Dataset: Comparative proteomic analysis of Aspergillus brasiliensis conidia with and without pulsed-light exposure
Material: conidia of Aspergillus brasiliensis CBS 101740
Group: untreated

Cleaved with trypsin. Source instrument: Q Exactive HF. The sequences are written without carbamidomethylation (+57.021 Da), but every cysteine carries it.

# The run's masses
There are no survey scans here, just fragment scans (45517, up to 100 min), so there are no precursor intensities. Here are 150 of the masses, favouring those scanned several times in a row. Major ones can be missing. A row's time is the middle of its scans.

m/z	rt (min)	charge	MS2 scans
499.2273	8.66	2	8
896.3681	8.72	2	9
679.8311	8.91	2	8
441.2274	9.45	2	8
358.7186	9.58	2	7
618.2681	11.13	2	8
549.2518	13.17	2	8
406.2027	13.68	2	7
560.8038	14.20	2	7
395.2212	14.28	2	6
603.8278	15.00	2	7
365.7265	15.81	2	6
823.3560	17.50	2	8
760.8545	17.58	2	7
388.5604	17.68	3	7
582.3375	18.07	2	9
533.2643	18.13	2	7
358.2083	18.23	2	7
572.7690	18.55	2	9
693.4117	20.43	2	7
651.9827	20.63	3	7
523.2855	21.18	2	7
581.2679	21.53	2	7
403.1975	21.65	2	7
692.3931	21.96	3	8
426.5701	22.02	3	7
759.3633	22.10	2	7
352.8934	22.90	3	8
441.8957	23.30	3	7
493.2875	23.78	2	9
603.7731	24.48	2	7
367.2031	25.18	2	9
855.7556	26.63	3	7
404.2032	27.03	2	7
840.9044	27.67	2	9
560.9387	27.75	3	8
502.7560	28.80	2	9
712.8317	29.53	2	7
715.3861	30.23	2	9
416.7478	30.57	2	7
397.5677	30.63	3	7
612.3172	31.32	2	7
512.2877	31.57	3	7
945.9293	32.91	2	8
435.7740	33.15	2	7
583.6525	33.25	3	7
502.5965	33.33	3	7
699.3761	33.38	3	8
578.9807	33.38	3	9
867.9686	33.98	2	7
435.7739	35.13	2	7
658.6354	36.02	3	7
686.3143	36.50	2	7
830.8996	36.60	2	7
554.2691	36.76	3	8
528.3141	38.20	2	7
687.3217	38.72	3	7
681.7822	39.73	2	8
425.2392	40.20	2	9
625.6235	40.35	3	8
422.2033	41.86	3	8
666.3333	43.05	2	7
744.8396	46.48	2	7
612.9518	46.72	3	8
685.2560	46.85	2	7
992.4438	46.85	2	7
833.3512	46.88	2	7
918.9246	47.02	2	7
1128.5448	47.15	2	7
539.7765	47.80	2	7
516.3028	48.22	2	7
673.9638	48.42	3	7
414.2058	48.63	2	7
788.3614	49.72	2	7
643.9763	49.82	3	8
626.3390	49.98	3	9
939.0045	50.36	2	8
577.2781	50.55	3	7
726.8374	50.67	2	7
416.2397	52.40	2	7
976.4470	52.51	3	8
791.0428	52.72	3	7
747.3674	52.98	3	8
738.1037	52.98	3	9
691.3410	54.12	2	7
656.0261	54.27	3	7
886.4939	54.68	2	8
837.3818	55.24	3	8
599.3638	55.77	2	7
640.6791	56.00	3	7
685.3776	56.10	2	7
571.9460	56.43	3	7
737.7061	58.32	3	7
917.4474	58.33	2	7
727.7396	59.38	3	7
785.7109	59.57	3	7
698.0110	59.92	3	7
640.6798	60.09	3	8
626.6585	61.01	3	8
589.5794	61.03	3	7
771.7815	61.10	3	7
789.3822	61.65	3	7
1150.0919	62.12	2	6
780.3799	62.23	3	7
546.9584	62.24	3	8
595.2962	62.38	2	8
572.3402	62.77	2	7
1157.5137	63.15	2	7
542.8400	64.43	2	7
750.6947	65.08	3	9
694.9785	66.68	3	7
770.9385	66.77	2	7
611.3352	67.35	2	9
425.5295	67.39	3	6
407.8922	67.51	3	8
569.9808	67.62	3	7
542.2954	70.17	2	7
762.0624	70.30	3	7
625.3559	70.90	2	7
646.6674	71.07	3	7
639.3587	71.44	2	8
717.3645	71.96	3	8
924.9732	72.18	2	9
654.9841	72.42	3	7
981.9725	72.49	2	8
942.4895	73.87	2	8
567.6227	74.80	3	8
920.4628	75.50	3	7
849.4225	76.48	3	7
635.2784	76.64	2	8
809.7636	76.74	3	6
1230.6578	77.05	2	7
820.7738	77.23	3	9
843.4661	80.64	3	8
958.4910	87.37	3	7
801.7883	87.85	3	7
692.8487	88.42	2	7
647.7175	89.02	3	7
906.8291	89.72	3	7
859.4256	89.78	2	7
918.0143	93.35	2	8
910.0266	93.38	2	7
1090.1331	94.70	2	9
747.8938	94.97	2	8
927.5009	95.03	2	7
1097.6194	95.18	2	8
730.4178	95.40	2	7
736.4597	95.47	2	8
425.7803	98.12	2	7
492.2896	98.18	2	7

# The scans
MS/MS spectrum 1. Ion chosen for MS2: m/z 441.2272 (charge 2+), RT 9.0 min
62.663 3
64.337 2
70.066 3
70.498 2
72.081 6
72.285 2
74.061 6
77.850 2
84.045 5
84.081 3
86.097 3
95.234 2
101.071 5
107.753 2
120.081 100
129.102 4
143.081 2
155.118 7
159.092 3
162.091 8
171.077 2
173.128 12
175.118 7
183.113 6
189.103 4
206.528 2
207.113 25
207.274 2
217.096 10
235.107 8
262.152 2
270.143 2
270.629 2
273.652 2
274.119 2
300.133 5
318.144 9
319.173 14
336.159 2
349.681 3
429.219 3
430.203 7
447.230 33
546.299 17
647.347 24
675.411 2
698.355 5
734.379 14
Plausible peptides:
#1 FSTVQGSR, 99%
Source protein: Catalase (ASPBRDRAFT_35995, A0A1L9UYS1)
Peak labels:
mz,ion
72.081,Imm-V
74.061,Imm-T
84.045,Imm-Q-NH3
101.071,Imm-Q
120.081,Imm-F
175.118,y1+
207.113,a2+
217.096,b2-H2O+
235.107,b2+
262.152,y2+
273.652,y5++
318.144,b3-H2O+
319.173,y3+
336.159,b3+
429.219,y4-H2O+
430.203,y4-NH3+
447.230,y4+
546.299,y5+
647.347,y6+
734.379,y7+

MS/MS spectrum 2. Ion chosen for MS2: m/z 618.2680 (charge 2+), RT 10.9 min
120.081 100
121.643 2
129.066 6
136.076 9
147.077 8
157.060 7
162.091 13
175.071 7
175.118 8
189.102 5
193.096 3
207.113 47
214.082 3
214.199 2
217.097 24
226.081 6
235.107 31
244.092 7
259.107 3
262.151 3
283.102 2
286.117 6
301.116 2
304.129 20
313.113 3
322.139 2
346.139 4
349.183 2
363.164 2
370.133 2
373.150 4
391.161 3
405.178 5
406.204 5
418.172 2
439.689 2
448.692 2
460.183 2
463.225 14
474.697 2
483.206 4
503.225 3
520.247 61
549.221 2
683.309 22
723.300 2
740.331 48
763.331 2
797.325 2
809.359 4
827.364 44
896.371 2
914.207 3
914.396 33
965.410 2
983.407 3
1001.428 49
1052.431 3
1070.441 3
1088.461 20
Plausible peptides:
#1 FSSSSGYGGGSSR, 99%
Source protein: Keratin, type I cytoskeletal 9 (KRT9, P35527, Homo sapiens) (or a close relative), a common contaminant
Peak labels:
mz,ion
120.081,Imm-F
136.076,Imm-Y
147.077,SS-CO internal
157.060,SS-H2O internal
175.071,SS internal
175.118,y1+
207.113,a2+
217.097,b2-H2O+
235.107,b2+
262.151,y2+
304.129,b3-H2O+
322.139,b3+
349.183,y3+
391.161,b4-H2O+
405.178,y9-H2O++
406.204,y4+
448.692,y10-H2O++
463.225,y5+
503.225,y6-NH3+
520.247,y6+
683.309,y7+
723.300,y8-NH3+
740.331,y8+
809.359,y9-H2O+
827.364,y9+
914.396,y10+
1001.428,y11+
1070.441,y12-H2O+
1088.461,y12+

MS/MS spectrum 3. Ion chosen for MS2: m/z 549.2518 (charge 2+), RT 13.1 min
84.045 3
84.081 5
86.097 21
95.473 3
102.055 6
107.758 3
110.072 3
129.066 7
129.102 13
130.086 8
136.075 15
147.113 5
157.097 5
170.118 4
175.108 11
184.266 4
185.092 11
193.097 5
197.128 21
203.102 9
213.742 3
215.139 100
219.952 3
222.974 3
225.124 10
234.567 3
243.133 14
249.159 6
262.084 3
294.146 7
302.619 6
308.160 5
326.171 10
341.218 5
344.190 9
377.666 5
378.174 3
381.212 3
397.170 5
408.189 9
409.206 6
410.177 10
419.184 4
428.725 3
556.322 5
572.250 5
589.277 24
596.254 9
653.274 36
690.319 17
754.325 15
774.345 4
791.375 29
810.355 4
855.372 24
Plausible peptides:
#1 EITTGGMNM[Oxidation]K, 98%
Source protein: Uncharacterized protein (ASPBRDRAFT_191808, A0A1L9UV60)
Peak labels:
mz,ion
84.045,Imm-E-H2O
84.081,Imm-K-NH3
86.097,Imm-L/I
102.055,a1+
129.102,y1-H2O+
130.086,y1-NH3+
147.113,y1+
175.108,TT-CO internal
185.092,TT-H2O internal
203.102,TT internal
215.139,a2+
225.124,b2-H2O+
243.133,b2+
262.084,NM[Oxidation] internal
294.146,y2+
326.171,b3-H2O+
377.666,y7++
408.189,y3+
419.184,y8-H2O++
589.277,y6-CH4SO+
596.254,y5+
653.274,y6+
690.319,b7+
754.325,y7+
791.375,y8-CH4SO+
855.372,y8+

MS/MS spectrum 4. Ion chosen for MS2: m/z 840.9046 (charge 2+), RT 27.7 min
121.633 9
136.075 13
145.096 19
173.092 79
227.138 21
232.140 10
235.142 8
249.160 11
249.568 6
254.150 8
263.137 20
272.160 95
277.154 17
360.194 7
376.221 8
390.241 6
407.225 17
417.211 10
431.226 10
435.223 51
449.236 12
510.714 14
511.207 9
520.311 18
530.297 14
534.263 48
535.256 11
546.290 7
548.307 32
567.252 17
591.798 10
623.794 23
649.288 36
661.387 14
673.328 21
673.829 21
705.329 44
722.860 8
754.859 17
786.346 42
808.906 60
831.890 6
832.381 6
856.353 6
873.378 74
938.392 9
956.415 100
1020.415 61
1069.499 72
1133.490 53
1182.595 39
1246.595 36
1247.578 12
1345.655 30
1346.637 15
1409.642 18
Plausible peptides:
#1 TAVYLIM[Oxidation]SHDSSQGR, 99%
Source protein: Cholesterol oxidase (ASPBRDRAFT_204420, A0A1L9URA2)
Peak labels:
mz,ion
136.075,Imm-Y
145.096,a2+
173.092,b2+
232.140,y2+
235.142,VY-CO internal
249.160,YL-CO internal
254.150,b3-H2O+
263.137,VY internal
272.160,b3+
277.154,YL internal
360.194,y3+
376.221,VYL internal
407.225,a4+
417.211,b4-H2O+
435.223,b4+
510.714,y9++
520.311,a5+
530.297,b5-H2O+
534.263,y5+
535.256,y10-CH4SO++
548.307,b5+
567.252,y10++
591.798,y11-CH4SO++
623.794,y11++
649.288,y6+
661.387,b6+
673.328,y12-CH4SO++
673.829,y12-CH4SO++ iso1
705.329,y12++
722.860,y13-CH4SO++
754.859,y13++
786.346,y7+
808.906,parent-CH4SO++
831.890,parent-H2O++
832.381,parent-NH3++
856.353,y8-NH3+
873.378,y8+
956.415,y9-CH4SO+
1020.415,y9+
1069.499,y10-CH4SO+
1133.490,y10+
1409.642,y12+

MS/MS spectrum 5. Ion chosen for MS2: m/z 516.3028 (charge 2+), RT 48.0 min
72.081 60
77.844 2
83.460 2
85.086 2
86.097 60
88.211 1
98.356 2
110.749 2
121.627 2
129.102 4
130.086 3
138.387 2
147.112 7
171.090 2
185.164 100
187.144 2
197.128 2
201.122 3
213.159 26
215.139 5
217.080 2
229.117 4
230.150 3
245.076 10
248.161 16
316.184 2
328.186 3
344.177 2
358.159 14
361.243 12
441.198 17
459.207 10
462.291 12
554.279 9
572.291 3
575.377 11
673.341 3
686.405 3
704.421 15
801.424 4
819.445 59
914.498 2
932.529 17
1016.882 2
Plausible peptides:
#1 VLDELTLTK, 99%
Source protein: Keratin, type I cytoskeletal 10 (KRT10, P13645, Homo sapiens) (or a close relative), a common contaminant
Peak labels:
mz,ion
72.081,Imm-V
86.097,Imm-L/I
129.102,y1-H2O+
130.086,y1-NH3+
147.112,y1+
185.164,a2+
187.144,LT-CO internal
197.128,LT-H2O internal
201.122,LD-CO internal
213.159,b2+
215.139,LT internal
217.080,DE-CO internal
229.117,LD internal
230.150,y2-H2O+
245.076,DE internal
248.161,y2+
316.184,TLT internal
328.186,b3+
358.159,LDE internal
361.243,y3+
459.207,DELT internal
462.291,y4+
575.377,y5+
686.405,y6-H2O+
704.421,y6+
819.445,y7+
932.529,y8+

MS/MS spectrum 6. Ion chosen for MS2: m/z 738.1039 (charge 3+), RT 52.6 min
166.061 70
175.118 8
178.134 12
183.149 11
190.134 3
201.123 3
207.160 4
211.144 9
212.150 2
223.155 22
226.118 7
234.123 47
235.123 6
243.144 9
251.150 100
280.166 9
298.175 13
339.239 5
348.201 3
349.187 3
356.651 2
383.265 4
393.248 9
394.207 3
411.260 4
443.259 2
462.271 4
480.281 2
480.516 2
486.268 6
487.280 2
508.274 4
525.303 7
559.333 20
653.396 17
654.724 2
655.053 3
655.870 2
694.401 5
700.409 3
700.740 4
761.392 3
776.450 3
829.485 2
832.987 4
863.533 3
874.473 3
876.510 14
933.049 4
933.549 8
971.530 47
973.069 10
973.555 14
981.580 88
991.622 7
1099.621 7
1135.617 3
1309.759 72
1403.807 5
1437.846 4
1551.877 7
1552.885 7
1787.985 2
Plausible peptides:
#1 IHPLSINKPLKPLSDWVVR, 99%
Source protein: Phosphatidylserine decarboxylase (ASPBRDRAFT_49221, A0A1L9U396)
Peak labels:
mz,ion
175.118,y1+
183.149,PL-CO internal
201.123,LS internal
211.144,PL internal
223.155,a2+
243.144,NK internal
251.150,b2+
280.166,y4++
298.175,PLS internal
339.239,KPL internal
348.201,b3+
411.260,PLSI internal
443.259,SINK internal
486.268,y8++
525.303,PLSIN internal
559.333,y4+
653.396,PLSINK internal
654.724,y17+++
655.053,y17+++ iso1
700.409,y18+++
700.740,y18+++ iso1
761.392,y6+
776.450,y13++
832.987,y14++
874.473,y7+
876.510,y15++
933.049,y16++
933.549,y16++ iso1
971.530,y8+
973.069,y17-NH3++
981.580,y17++
1099.621,y9+
1309.759,y11+
1437.846,y12+
1551.877,y13+
1552.885,y13+ iso1

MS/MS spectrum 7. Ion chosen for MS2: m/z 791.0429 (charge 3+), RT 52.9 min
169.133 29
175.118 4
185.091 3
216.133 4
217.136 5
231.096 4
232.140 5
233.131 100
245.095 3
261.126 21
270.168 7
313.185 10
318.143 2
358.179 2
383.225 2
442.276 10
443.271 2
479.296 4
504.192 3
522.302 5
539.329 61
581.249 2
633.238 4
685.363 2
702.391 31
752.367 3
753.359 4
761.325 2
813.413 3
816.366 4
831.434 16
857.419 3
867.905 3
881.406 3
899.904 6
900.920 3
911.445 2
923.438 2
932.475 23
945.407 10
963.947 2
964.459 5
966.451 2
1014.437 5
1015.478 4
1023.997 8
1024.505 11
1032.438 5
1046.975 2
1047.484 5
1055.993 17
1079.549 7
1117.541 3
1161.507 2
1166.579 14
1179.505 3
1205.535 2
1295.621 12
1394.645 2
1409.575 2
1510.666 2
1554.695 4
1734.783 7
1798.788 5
Plausible peptides:
#1 M[Oxidation]IPSKPM[Oxidation]CVESFTEYPPLGR, 99%
Source protein: Elongation factor 1-alpha (ASPBRDRAFT_180763, A0A1L9UG37)
Peak labels:
mz,ion
175.118,y1+
185.091,PS internal
216.133,SK internal
231.096,TE internal
232.140,y2+
233.131,a2+
245.095,PM[Oxidation] internal
261.126,b2+
270.168,y5++
313.185,PSK internal
358.179,b3+
442.276,y4+
504.192,PM[Oxidation]CV internal
522.302,y5-NH3+
539.329,y5+
633.238,PM[Oxidation]CVE internal
685.363,y6-NH3+
702.391,y6+
831.434,y7+
867.905,y15-CH4SO++
899.904,y15++
932.475,y8+
963.947,y16++
1023.997,y18-CH4SO++
1024.505,y18-CH4SO++ iso1
1047.484,y18-NH3++
1055.993,y18++
1079.549,y9+
1166.579,y10+
1205.535,b10+
1295.621,y11+

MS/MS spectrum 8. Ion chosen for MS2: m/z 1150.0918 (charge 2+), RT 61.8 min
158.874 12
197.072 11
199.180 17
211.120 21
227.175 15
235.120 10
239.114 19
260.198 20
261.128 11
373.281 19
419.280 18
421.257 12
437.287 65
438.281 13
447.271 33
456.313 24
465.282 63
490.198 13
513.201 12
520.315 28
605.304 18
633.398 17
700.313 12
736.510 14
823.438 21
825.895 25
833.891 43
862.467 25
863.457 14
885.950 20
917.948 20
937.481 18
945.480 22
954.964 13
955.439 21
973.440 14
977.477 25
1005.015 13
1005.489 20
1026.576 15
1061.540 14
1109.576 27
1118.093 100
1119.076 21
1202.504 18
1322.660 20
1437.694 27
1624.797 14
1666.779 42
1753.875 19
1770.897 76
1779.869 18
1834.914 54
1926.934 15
Plausible peptides:
#1 IITHPNFNGNTLDNDIM[Oxidation]LIK, 99%
Source protein: Trypsin (P00761, Sus scrofa), a common contaminant
Peak labels:
mz,ion
199.180,a2+
211.120,TH-CO internal
227.175,b2+
235.120,HP internal
239.114,TH internal
260.198,y2+
261.128,IM[Oxidation] internal
373.281,y3+
437.287,a4+
447.271,b4-H2O+
465.282,b4+
490.198,NDIM[Oxidation] internal
520.315,y4+
605.304,b11++
633.398,y5+
823.438,b7+
833.891,b15++
862.467,y7+
885.950,y16-CH4SO++
917.948,y16++
937.481,b8+
954.964,b17-H2O++
955.439,b17-NH3++
977.477,b9-NH3+
1026.576,y9-CH4SO+
1118.093,parent-CH4SO++
1322.660,b12+
1437.694,b13+
1666.779,b15+
1770.897,y16-CH4SO+
1779.869,b16+
1834.914,y16+
1926.934,b17+

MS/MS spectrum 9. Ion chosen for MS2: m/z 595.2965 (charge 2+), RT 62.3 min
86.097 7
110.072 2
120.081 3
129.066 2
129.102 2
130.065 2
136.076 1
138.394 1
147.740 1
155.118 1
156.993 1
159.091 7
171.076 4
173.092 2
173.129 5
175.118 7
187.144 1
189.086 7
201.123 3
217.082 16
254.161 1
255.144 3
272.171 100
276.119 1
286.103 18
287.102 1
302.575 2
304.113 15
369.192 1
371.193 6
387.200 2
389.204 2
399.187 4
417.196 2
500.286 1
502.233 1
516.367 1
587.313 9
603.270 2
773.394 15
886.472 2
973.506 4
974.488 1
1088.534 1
Plausible peptides:
#1 TDSLWSLDPR, 99%
Source protein: linoleate 8R-lipoxygenase (ASPBRDRAFT_127895, A0A1L9UH05)
Peak labels:
mz,ion
86.097,Imm-L/I
159.091,Imm-W
173.129,SL-CO internal
175.118,y1+
189.086,a2+
201.123,SL internal
217.082,b2+
254.161,y2-H2O+
255.144,y2-NH3+
272.171,y2+
276.119,a3+
286.103,b3-H2O+
304.113,b3+
387.200,y3+
389.204,a4+
399.187,b4-H2O+
417.196,b4+
500.286,y4+
587.313,y5+
603.270,b5+
773.394,y6+
886.472,y7+
973.506,y8+
1088.534,y9+

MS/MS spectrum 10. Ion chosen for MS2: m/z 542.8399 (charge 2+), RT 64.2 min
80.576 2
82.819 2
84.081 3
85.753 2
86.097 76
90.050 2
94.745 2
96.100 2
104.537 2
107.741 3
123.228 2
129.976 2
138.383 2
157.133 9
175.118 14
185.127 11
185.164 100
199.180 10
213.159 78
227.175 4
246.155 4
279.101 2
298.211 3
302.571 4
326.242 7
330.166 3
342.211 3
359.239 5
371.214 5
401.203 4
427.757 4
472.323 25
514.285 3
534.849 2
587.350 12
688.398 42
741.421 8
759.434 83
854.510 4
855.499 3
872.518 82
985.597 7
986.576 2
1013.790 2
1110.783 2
Plausible peptides:
#1 VLIATDLLAR, 99%
Source protein: RNA helicase (ASPBRDRAFT_378472, A0A1L9UVV3)
Peak labels:
mz,ion
86.097,Imm-L/I
157.133,IA-CO internal
175.118,y1+
185.127,IA internal
185.164,a2+
199.180,LI-CO internal
213.159,b2+
227.175,LI internal
246.155,y2+
298.211,LIA internal
326.242,b3+
330.166,TDL internal
342.211,y3-NH3+
359.239,y3+
371.214,y7-H2O++
401.203,IATD internal
427.757,y8-H2O++
472.323,y4+
587.350,y5+
688.398,y6+
741.421,y7-H2O+
759.434,y7+
854.510,y8-H2O+
855.499,y8-NH3+
872.518,y8+
985.597,y9+

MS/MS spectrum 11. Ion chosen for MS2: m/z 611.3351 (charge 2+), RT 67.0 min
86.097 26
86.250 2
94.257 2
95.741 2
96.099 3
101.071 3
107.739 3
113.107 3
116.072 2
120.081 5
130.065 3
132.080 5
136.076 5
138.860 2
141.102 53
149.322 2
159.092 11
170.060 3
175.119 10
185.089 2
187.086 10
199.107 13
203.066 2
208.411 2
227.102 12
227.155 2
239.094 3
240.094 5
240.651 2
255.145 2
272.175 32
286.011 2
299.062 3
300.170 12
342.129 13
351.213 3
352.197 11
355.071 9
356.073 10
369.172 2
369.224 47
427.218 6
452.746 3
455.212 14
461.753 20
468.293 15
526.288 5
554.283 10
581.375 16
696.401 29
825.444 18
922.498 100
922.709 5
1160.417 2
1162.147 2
Plausible peptides:
#1 IWPEDLVPPR, 98%
Source protein: Catalase (ASPBRDRAFT_130627, A0A1L9UD77)
Peak labels:
mz,ion
86.097,Imm-L/I
159.092,Imm-W
175.119,y1+
199.107,PE-CO internal
227.102,PE internal
255.145,y2-NH3+
300.170,b2+
342.129,PED internal
351.213,y3-H2O+
352.197,y3-NH3+
369.224,y3+
452.746,y8-H2O++
455.212,PEDL internal
461.753,y8++
468.293,y4+
554.283,PEDLV internal
581.375,y5+
696.401,y6+
825.444,y7+
922.498,y8+

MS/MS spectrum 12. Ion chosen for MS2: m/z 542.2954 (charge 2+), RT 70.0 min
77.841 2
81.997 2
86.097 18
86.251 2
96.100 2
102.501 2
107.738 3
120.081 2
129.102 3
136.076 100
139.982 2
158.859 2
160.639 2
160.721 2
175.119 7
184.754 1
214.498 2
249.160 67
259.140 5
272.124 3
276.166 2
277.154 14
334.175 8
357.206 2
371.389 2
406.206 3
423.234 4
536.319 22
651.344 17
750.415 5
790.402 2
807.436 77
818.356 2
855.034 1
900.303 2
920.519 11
Plausible peptides:
#1 YLGVDLFTR, 99%
Source protein: Translation initiation factor 5A-like N-terminal domain-containing protein (ASPBRDRAFT_29489, A0A1L9ULJ6)
Peak labels:
mz,ion
86.097,Imm-L/I
120.081,Imm-F
136.076,Imm-Y
175.119,y1+
249.160,a2+
259.140,b2-H2O+
272.124,GVD internal
276.166,y2+
277.154,b2+
334.175,b3+
406.206,y3-NH3+
423.234,y3+
536.319,y4+
651.344,y5+
750.415,y6+
807.436,y7+
920.519,y8+

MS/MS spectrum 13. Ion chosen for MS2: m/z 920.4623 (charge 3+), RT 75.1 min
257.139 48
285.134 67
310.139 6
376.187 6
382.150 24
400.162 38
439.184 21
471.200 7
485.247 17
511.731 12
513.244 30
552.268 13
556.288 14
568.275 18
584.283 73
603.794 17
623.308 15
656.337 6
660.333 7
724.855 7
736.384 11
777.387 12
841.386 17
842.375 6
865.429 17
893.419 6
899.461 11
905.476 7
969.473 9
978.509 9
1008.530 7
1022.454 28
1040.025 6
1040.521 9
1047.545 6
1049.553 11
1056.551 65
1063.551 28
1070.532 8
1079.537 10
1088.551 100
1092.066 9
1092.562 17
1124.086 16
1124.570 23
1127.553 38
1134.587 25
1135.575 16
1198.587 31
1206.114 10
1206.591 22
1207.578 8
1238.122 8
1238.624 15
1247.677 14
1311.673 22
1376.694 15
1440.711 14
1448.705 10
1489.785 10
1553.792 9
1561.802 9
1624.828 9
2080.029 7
Plausible peptides:
#1 HFDIAPPDELALELAGTKYENM[Oxidation]LR, 99%
Source protein: Nephrocystin 3-like N-terminal domain-containing protein (ASPBRDRAFT_162737, A0A1L9U5M6)
Peak labels:
mz,ion
257.139,a2+
285.134,b2+
310.139,PPD internal
376.187,FDI internal
382.150,b3-H2O+
400.162,b3+
439.184,PPDE internal
485.247,y7++
511.731,b9++
513.244,b4+
552.268,PPDEL internal
556.288,a5+
568.275,b10++
584.283,b5+
603.794,b11++
623.308,PPDELA internal
656.337,y11++
660.333,b12++
724.855,b13++
777.387,y6-CH4SO+
841.386,y6+
893.419,b8+
969.473,y7+
1022.454,b9+
1040.025,y18++
1040.521,y18++ iso1
1056.551,y19-CH4SO++
1063.551,y9-CH4SO+
1070.532,y8+
1079.537,y19-H2O++
1088.551,y19++
1127.553,y9+
1134.587,y10-CH4SO+
1198.587,y10+
1206.591,b11+
1238.122,y22++
1238.624,y22++ iso1
1247.677,y11-CH4SO+
1311.673,y11+
1440.711,y12+
1448.705,b13+
1553.792,y13+
1561.802,b14+
1624.828,y14+

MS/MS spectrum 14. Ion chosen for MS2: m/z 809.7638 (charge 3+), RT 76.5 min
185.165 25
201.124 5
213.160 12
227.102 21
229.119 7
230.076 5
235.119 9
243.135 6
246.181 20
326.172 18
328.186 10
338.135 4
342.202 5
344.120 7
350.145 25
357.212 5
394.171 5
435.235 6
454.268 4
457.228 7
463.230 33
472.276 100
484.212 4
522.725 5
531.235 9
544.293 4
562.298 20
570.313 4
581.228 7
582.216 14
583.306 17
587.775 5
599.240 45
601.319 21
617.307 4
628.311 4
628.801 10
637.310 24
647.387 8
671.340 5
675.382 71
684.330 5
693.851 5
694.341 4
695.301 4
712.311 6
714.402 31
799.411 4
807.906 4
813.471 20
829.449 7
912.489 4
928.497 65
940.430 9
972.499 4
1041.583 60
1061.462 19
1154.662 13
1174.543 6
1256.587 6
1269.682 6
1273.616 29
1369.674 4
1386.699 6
Plausible peptides:
#1 VLPHDIPGTNNDIIDVLEPEVK, 99%
Source protein: LTD domain-containing protein (ASPBRDRAFT_61553, A0A1L9V2F2)
Peak labels:
mz,ion
185.165,a2+
201.124,DI-CO internal
213.160,b2+
227.102,EP internal
229.119,DI internal
230.076,ND internal
235.119,PH internal
243.135,LE internal
246.181,y2+
326.172,DIP internal
328.186,IDV internal
342.202,DII internal
344.120,NND internal
350.145,PHD internal
357.212,y3-H2O+
454.268,y4-H2O+
457.228,DIID internal
463.230,LPHD internal
472.276,y4+
484.212,PGTNN internal
562.298,b5+
583.306,y5-H2O+
599.240,PGTNND internal
601.319,y5+
617.307,PHDIPG internal
628.311,b12-H2O++
628.801,b12-NH3++
637.310,b12++
647.387,a6+
675.382,b6+
693.851,b13++
714.402,y6+
807.906,b15++
813.471,y7+
829.449,b8+
912.489,b9-H2O+
928.497,y8+
1041.583,y9+
1154.662,y10+
1256.587,b12-NH3+
1269.682,y11+
1273.616,b12+
1369.674,b13-NH3+
1386.699,b13+

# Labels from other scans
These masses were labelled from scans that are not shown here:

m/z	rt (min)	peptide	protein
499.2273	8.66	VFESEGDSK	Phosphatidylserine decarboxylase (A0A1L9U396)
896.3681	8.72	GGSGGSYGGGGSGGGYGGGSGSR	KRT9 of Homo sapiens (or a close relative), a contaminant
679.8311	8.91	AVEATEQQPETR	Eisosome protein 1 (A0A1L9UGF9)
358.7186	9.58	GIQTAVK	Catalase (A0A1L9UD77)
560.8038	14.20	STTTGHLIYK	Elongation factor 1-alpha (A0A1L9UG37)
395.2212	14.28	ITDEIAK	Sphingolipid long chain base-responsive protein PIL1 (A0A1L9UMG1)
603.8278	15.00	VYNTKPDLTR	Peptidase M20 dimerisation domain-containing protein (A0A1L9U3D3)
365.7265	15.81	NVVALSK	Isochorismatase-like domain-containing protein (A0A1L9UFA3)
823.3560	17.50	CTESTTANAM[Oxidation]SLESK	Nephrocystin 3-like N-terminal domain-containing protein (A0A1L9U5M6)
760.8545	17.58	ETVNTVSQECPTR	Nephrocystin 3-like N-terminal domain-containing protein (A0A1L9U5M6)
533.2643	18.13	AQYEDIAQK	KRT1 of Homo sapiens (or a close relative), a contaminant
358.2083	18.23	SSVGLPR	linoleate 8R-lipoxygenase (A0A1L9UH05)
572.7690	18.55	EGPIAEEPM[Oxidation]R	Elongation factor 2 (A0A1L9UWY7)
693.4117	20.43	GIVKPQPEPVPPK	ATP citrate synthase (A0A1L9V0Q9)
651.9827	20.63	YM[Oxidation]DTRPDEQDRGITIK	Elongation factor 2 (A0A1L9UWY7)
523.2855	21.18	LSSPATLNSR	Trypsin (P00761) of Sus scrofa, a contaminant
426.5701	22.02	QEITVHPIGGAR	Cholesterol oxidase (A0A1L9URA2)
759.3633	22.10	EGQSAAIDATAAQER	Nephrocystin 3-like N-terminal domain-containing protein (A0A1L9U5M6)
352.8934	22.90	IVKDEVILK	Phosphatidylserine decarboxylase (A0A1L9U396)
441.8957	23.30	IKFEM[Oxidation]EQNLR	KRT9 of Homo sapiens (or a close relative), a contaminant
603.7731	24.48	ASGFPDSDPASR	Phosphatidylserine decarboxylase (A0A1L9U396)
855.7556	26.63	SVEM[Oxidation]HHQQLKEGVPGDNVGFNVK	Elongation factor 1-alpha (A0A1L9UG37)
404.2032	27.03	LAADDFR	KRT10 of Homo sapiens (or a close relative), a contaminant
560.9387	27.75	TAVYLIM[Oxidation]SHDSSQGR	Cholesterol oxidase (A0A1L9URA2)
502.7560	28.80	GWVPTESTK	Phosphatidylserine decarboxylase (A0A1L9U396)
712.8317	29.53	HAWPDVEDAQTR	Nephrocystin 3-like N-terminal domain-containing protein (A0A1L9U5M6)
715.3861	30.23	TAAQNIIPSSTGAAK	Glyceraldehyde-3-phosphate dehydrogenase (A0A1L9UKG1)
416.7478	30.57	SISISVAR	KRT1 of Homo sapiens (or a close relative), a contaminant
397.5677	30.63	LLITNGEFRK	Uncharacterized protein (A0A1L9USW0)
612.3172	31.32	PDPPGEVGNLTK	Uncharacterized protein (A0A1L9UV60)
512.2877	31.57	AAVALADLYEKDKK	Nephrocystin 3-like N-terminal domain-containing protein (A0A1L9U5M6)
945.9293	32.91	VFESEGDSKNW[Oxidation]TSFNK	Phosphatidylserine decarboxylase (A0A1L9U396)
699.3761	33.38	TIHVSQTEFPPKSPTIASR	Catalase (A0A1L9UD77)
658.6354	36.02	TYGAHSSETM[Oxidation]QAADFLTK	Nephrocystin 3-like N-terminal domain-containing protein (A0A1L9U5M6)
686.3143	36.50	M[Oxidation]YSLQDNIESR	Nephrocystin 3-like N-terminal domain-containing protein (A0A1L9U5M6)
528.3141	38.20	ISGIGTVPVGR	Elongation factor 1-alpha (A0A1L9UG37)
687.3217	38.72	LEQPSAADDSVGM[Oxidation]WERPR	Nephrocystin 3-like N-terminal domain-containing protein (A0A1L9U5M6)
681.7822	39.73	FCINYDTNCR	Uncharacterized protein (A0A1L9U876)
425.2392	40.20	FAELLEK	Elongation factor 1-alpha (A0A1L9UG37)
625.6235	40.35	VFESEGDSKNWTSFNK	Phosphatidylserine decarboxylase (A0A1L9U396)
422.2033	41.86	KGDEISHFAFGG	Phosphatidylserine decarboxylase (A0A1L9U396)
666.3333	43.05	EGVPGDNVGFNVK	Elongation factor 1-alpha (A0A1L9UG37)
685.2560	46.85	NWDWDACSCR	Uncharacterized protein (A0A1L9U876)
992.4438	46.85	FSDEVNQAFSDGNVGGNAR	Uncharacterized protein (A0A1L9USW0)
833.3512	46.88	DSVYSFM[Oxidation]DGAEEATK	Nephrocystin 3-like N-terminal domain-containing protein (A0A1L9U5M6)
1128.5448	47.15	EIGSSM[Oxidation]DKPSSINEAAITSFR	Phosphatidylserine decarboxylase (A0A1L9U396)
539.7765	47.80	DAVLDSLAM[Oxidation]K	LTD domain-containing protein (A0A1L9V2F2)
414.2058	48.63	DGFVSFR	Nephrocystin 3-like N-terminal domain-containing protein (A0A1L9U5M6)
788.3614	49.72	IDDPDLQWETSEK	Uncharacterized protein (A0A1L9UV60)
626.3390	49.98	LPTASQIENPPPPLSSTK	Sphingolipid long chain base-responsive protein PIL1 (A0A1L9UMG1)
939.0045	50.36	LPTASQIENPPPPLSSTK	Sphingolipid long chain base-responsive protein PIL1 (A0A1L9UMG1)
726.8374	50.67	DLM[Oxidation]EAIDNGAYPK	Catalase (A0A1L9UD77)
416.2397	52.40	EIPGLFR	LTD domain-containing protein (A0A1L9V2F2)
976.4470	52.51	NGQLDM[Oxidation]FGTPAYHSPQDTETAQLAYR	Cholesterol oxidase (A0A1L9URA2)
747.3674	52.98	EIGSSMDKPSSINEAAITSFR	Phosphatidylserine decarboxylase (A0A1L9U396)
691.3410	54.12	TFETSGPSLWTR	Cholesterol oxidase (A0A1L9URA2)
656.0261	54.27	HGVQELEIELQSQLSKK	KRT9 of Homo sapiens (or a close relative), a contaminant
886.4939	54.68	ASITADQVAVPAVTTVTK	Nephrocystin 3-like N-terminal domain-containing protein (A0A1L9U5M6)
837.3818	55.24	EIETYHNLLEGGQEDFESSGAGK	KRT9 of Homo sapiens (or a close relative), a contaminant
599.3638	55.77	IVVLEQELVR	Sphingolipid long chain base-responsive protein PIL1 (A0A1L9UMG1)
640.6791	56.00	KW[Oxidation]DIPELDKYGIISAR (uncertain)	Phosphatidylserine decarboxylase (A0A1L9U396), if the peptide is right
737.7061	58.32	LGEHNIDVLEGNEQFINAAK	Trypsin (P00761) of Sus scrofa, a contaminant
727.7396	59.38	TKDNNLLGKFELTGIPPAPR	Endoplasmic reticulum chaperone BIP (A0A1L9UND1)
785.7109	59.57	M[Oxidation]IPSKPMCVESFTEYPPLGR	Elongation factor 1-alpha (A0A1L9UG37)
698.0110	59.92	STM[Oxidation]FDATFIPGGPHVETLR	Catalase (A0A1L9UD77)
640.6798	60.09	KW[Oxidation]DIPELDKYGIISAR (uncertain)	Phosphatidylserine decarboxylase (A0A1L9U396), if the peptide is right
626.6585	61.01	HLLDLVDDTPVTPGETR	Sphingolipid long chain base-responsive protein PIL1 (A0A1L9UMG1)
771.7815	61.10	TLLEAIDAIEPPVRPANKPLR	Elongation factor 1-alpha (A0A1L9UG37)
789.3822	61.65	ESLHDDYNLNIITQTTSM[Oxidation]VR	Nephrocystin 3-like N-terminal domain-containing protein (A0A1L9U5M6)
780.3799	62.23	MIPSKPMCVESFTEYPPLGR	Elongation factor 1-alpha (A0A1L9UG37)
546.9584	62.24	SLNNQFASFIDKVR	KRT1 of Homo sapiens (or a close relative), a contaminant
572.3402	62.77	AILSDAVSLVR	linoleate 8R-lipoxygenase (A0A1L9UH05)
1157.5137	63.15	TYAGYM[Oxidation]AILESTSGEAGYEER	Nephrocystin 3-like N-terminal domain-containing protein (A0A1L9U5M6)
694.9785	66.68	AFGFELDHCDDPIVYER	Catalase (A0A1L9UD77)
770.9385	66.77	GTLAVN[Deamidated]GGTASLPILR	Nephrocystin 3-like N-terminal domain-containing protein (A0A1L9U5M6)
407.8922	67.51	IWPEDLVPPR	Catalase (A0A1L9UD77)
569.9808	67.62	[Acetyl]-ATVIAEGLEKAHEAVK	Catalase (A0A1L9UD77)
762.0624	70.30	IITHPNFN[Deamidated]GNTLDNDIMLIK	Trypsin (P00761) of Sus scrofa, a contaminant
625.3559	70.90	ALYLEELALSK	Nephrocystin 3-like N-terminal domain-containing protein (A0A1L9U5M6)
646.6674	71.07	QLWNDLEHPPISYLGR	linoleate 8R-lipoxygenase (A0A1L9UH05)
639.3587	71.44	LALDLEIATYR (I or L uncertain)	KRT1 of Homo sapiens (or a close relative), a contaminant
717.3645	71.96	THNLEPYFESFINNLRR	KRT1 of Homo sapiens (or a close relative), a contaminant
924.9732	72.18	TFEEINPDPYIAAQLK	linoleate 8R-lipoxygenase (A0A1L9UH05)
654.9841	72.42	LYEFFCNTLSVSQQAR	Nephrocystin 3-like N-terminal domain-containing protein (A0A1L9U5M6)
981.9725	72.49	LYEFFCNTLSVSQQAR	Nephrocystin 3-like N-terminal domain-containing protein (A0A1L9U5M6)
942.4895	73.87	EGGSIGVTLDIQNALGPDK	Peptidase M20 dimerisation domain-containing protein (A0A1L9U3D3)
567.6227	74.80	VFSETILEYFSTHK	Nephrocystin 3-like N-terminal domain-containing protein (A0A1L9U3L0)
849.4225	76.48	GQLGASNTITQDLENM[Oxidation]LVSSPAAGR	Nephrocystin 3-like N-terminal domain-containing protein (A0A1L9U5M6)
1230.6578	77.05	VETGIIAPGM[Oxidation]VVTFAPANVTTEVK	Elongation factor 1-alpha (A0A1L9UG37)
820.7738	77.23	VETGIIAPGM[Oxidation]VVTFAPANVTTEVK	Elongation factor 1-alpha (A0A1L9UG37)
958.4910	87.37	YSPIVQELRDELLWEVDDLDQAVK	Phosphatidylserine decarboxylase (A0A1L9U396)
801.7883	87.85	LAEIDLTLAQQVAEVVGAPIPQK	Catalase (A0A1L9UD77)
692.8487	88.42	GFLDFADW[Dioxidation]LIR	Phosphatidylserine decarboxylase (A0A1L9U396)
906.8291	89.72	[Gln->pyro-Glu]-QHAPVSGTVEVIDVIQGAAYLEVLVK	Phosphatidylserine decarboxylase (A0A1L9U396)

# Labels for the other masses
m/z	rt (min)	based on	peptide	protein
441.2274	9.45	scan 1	FSTVQGSR	Catalase (A0A1L9UYS1)
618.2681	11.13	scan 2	FSSSSGYGGGSSR	KRT9 of Homo sapiens (or a close relative), a contaminant
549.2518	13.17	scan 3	EITTGGMNM[Oxidation]K	Uncharacterized protein (A0A1L9UV60)
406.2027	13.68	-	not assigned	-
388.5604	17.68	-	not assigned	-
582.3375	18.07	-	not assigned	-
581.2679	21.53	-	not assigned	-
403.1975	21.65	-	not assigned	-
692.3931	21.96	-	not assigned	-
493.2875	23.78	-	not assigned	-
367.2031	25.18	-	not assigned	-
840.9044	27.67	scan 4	TAVYLIM[Oxidation]SHDSSQGR	Cholesterol oxidase (A0A1L9URA2)
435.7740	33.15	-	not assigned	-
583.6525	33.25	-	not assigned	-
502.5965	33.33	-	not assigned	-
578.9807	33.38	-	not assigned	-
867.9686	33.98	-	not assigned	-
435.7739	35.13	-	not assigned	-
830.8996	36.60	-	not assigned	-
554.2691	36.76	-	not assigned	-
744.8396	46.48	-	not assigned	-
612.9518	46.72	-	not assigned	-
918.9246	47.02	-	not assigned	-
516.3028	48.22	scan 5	VLDELTLTK	KRT10 of Homo sapiens (or a close relative), a contaminant
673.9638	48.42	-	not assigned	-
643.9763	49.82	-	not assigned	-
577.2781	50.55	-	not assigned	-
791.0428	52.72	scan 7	M[Oxidation]IPSKPM[Oxidation]CVESFTEYPPLGR	Elongation factor 1-alpha (A0A1L9UG37)
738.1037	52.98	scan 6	IHPLSINKPLKPLSDWVVR	Phosphatidylserine decarboxylase (A0A1L9U396)
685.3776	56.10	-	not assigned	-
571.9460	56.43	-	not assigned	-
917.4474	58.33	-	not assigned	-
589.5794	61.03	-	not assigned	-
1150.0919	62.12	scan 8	IITHPNFNGNTLDNDIM[Oxidation]LIK	Trypsin (P00761) of Sus scrofa, a contaminant
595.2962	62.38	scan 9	TDSLWSLDPR	linoleate 8R-lipoxygenase (A0A1L9UH05)
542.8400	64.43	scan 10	VLIATDLLAR	RNA helicase (A0A1L9UVV3)
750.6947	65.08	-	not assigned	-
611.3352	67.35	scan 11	IWPEDLVPPR	Catalase (A0A1L9UD77)
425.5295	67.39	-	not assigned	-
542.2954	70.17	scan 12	YLGVDLFTR	Translation initiation factor 5A-like N-terminal domain-containing protein (A0A1L9ULJ6)
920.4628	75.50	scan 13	HFDIAPPDELALELAGTKYENM[Oxidation]LR	Nephrocystin 3-like N-terminal domain-containing protein (A0A1L9U5M6)
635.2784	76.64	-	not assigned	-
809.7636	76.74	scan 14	VLPHDIPGTNNDIIDVLEPEVK	LTD domain-containing protein (A0A1L9V2F2)
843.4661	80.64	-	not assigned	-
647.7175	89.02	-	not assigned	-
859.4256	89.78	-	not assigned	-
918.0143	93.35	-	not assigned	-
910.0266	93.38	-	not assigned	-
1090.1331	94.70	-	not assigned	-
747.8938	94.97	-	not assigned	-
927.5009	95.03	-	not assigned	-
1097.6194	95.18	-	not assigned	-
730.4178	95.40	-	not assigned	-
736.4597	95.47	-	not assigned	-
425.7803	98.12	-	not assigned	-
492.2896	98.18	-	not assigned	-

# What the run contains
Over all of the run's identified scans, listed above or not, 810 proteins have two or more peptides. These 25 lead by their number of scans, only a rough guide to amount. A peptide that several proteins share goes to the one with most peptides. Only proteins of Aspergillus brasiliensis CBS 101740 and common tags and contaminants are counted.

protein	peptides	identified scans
Nephrocystin 3-like N-terminal domain-containing protein (ASPBRDRAFT_162737, A0A1L9U5M6)	150	773
Cholesterol oxidase (ASPBRDRAFT_204420, A0A1L9URA2)	80	400
Phosphatidylserine decarboxylase (ASPBRDRAFT_49221, A0A1L9U396)	43	363
Nephrocystin 3-like N-terminal domain-containing protein (ASPBRDRAFT_211648, A0A1L9U3L0)	116	361
linoleate 8R-lipoxygenase (ASPBRDRAFT_127895, A0A1L9UH05)	79	326
Catalase (ASPBRDRAFT_130627, A0A1L9UD77)	62	284
Keratin, type II cytoskeletal 1 (KRT1, P04264, Homo sapiens), a common contaminant	54	257
Elongation factor 2 (ASPBRDRAFT_400991, A0A1L9UWY7)	69	240
Elongation factor 1-alpha (ASPBRDRAFT_180763, A0A1L9UG37)	39	221
Uncharacterized protein (ASPBRDRAFT_119451, A0A1L9USW0)	71	201
Endoplasmic reticulum chaperone BIP (ASPBRDRAFT_54786, A0A1L9UND1)	54	192
Keratin, type I cytoskeletal 9 (KRT9, P35527, Homo sapiens), a common contaminant	33	164
Sphingolipid long chain base-responsive protein PIL1 (ASPBRDRAFT_673367, A0A1L9UMG1)	31	164
Transketolase (ASPBRDRAFT_194499, A0A1L9UPI5)	45	162
Histidine kinase/HSP90-like ATPase domain-containing protein (ASPBRDRAFT_131464, A0A1L9UCE4)	59	153
Fatty acid synthase subunit alpha (ASPBRDRAFT_205359, A0A1L9UUG5)	78	143
Pyruvate carboxylase (ASPBRDRAFT_127560, A0A1L9UI34)	62	141
ATP citrate synthase (ASPBRDRAFT_113236, A0A1L9V0Q9)	53	141
Keratin, type I cytoskeletal 10 (KRT10, P13645, Homo sapiens), a common contaminant	42	141
Xylulose 5-phosphate/Fructose 6-phosphate phosphoketolase N-terminal domain-containing protein (ASPBRDRAFT_137379, A0A1L9U589)	50	138
LTD domain-containing protein (ASPBRDRAFT_61553, A0A1L9V2F2)	30	134
Fatty acid synthase subunit beta (ASPBRDRAFT_194025, A0A1L9UV02)	73	133
Catalase (ASPBRDRAFT_35995, A0A1L9UYS1)	41	133
Glyceraldehyde-3-phosphate dehydrogenase (ASPBRDRAFT_196232, A0A1L9UKG1)	35	133
Alcohol dehydrogenase-like N-terminal domain-containing protein (ASPBRDRAFT_45633, A0A1L9UCB3)	37	121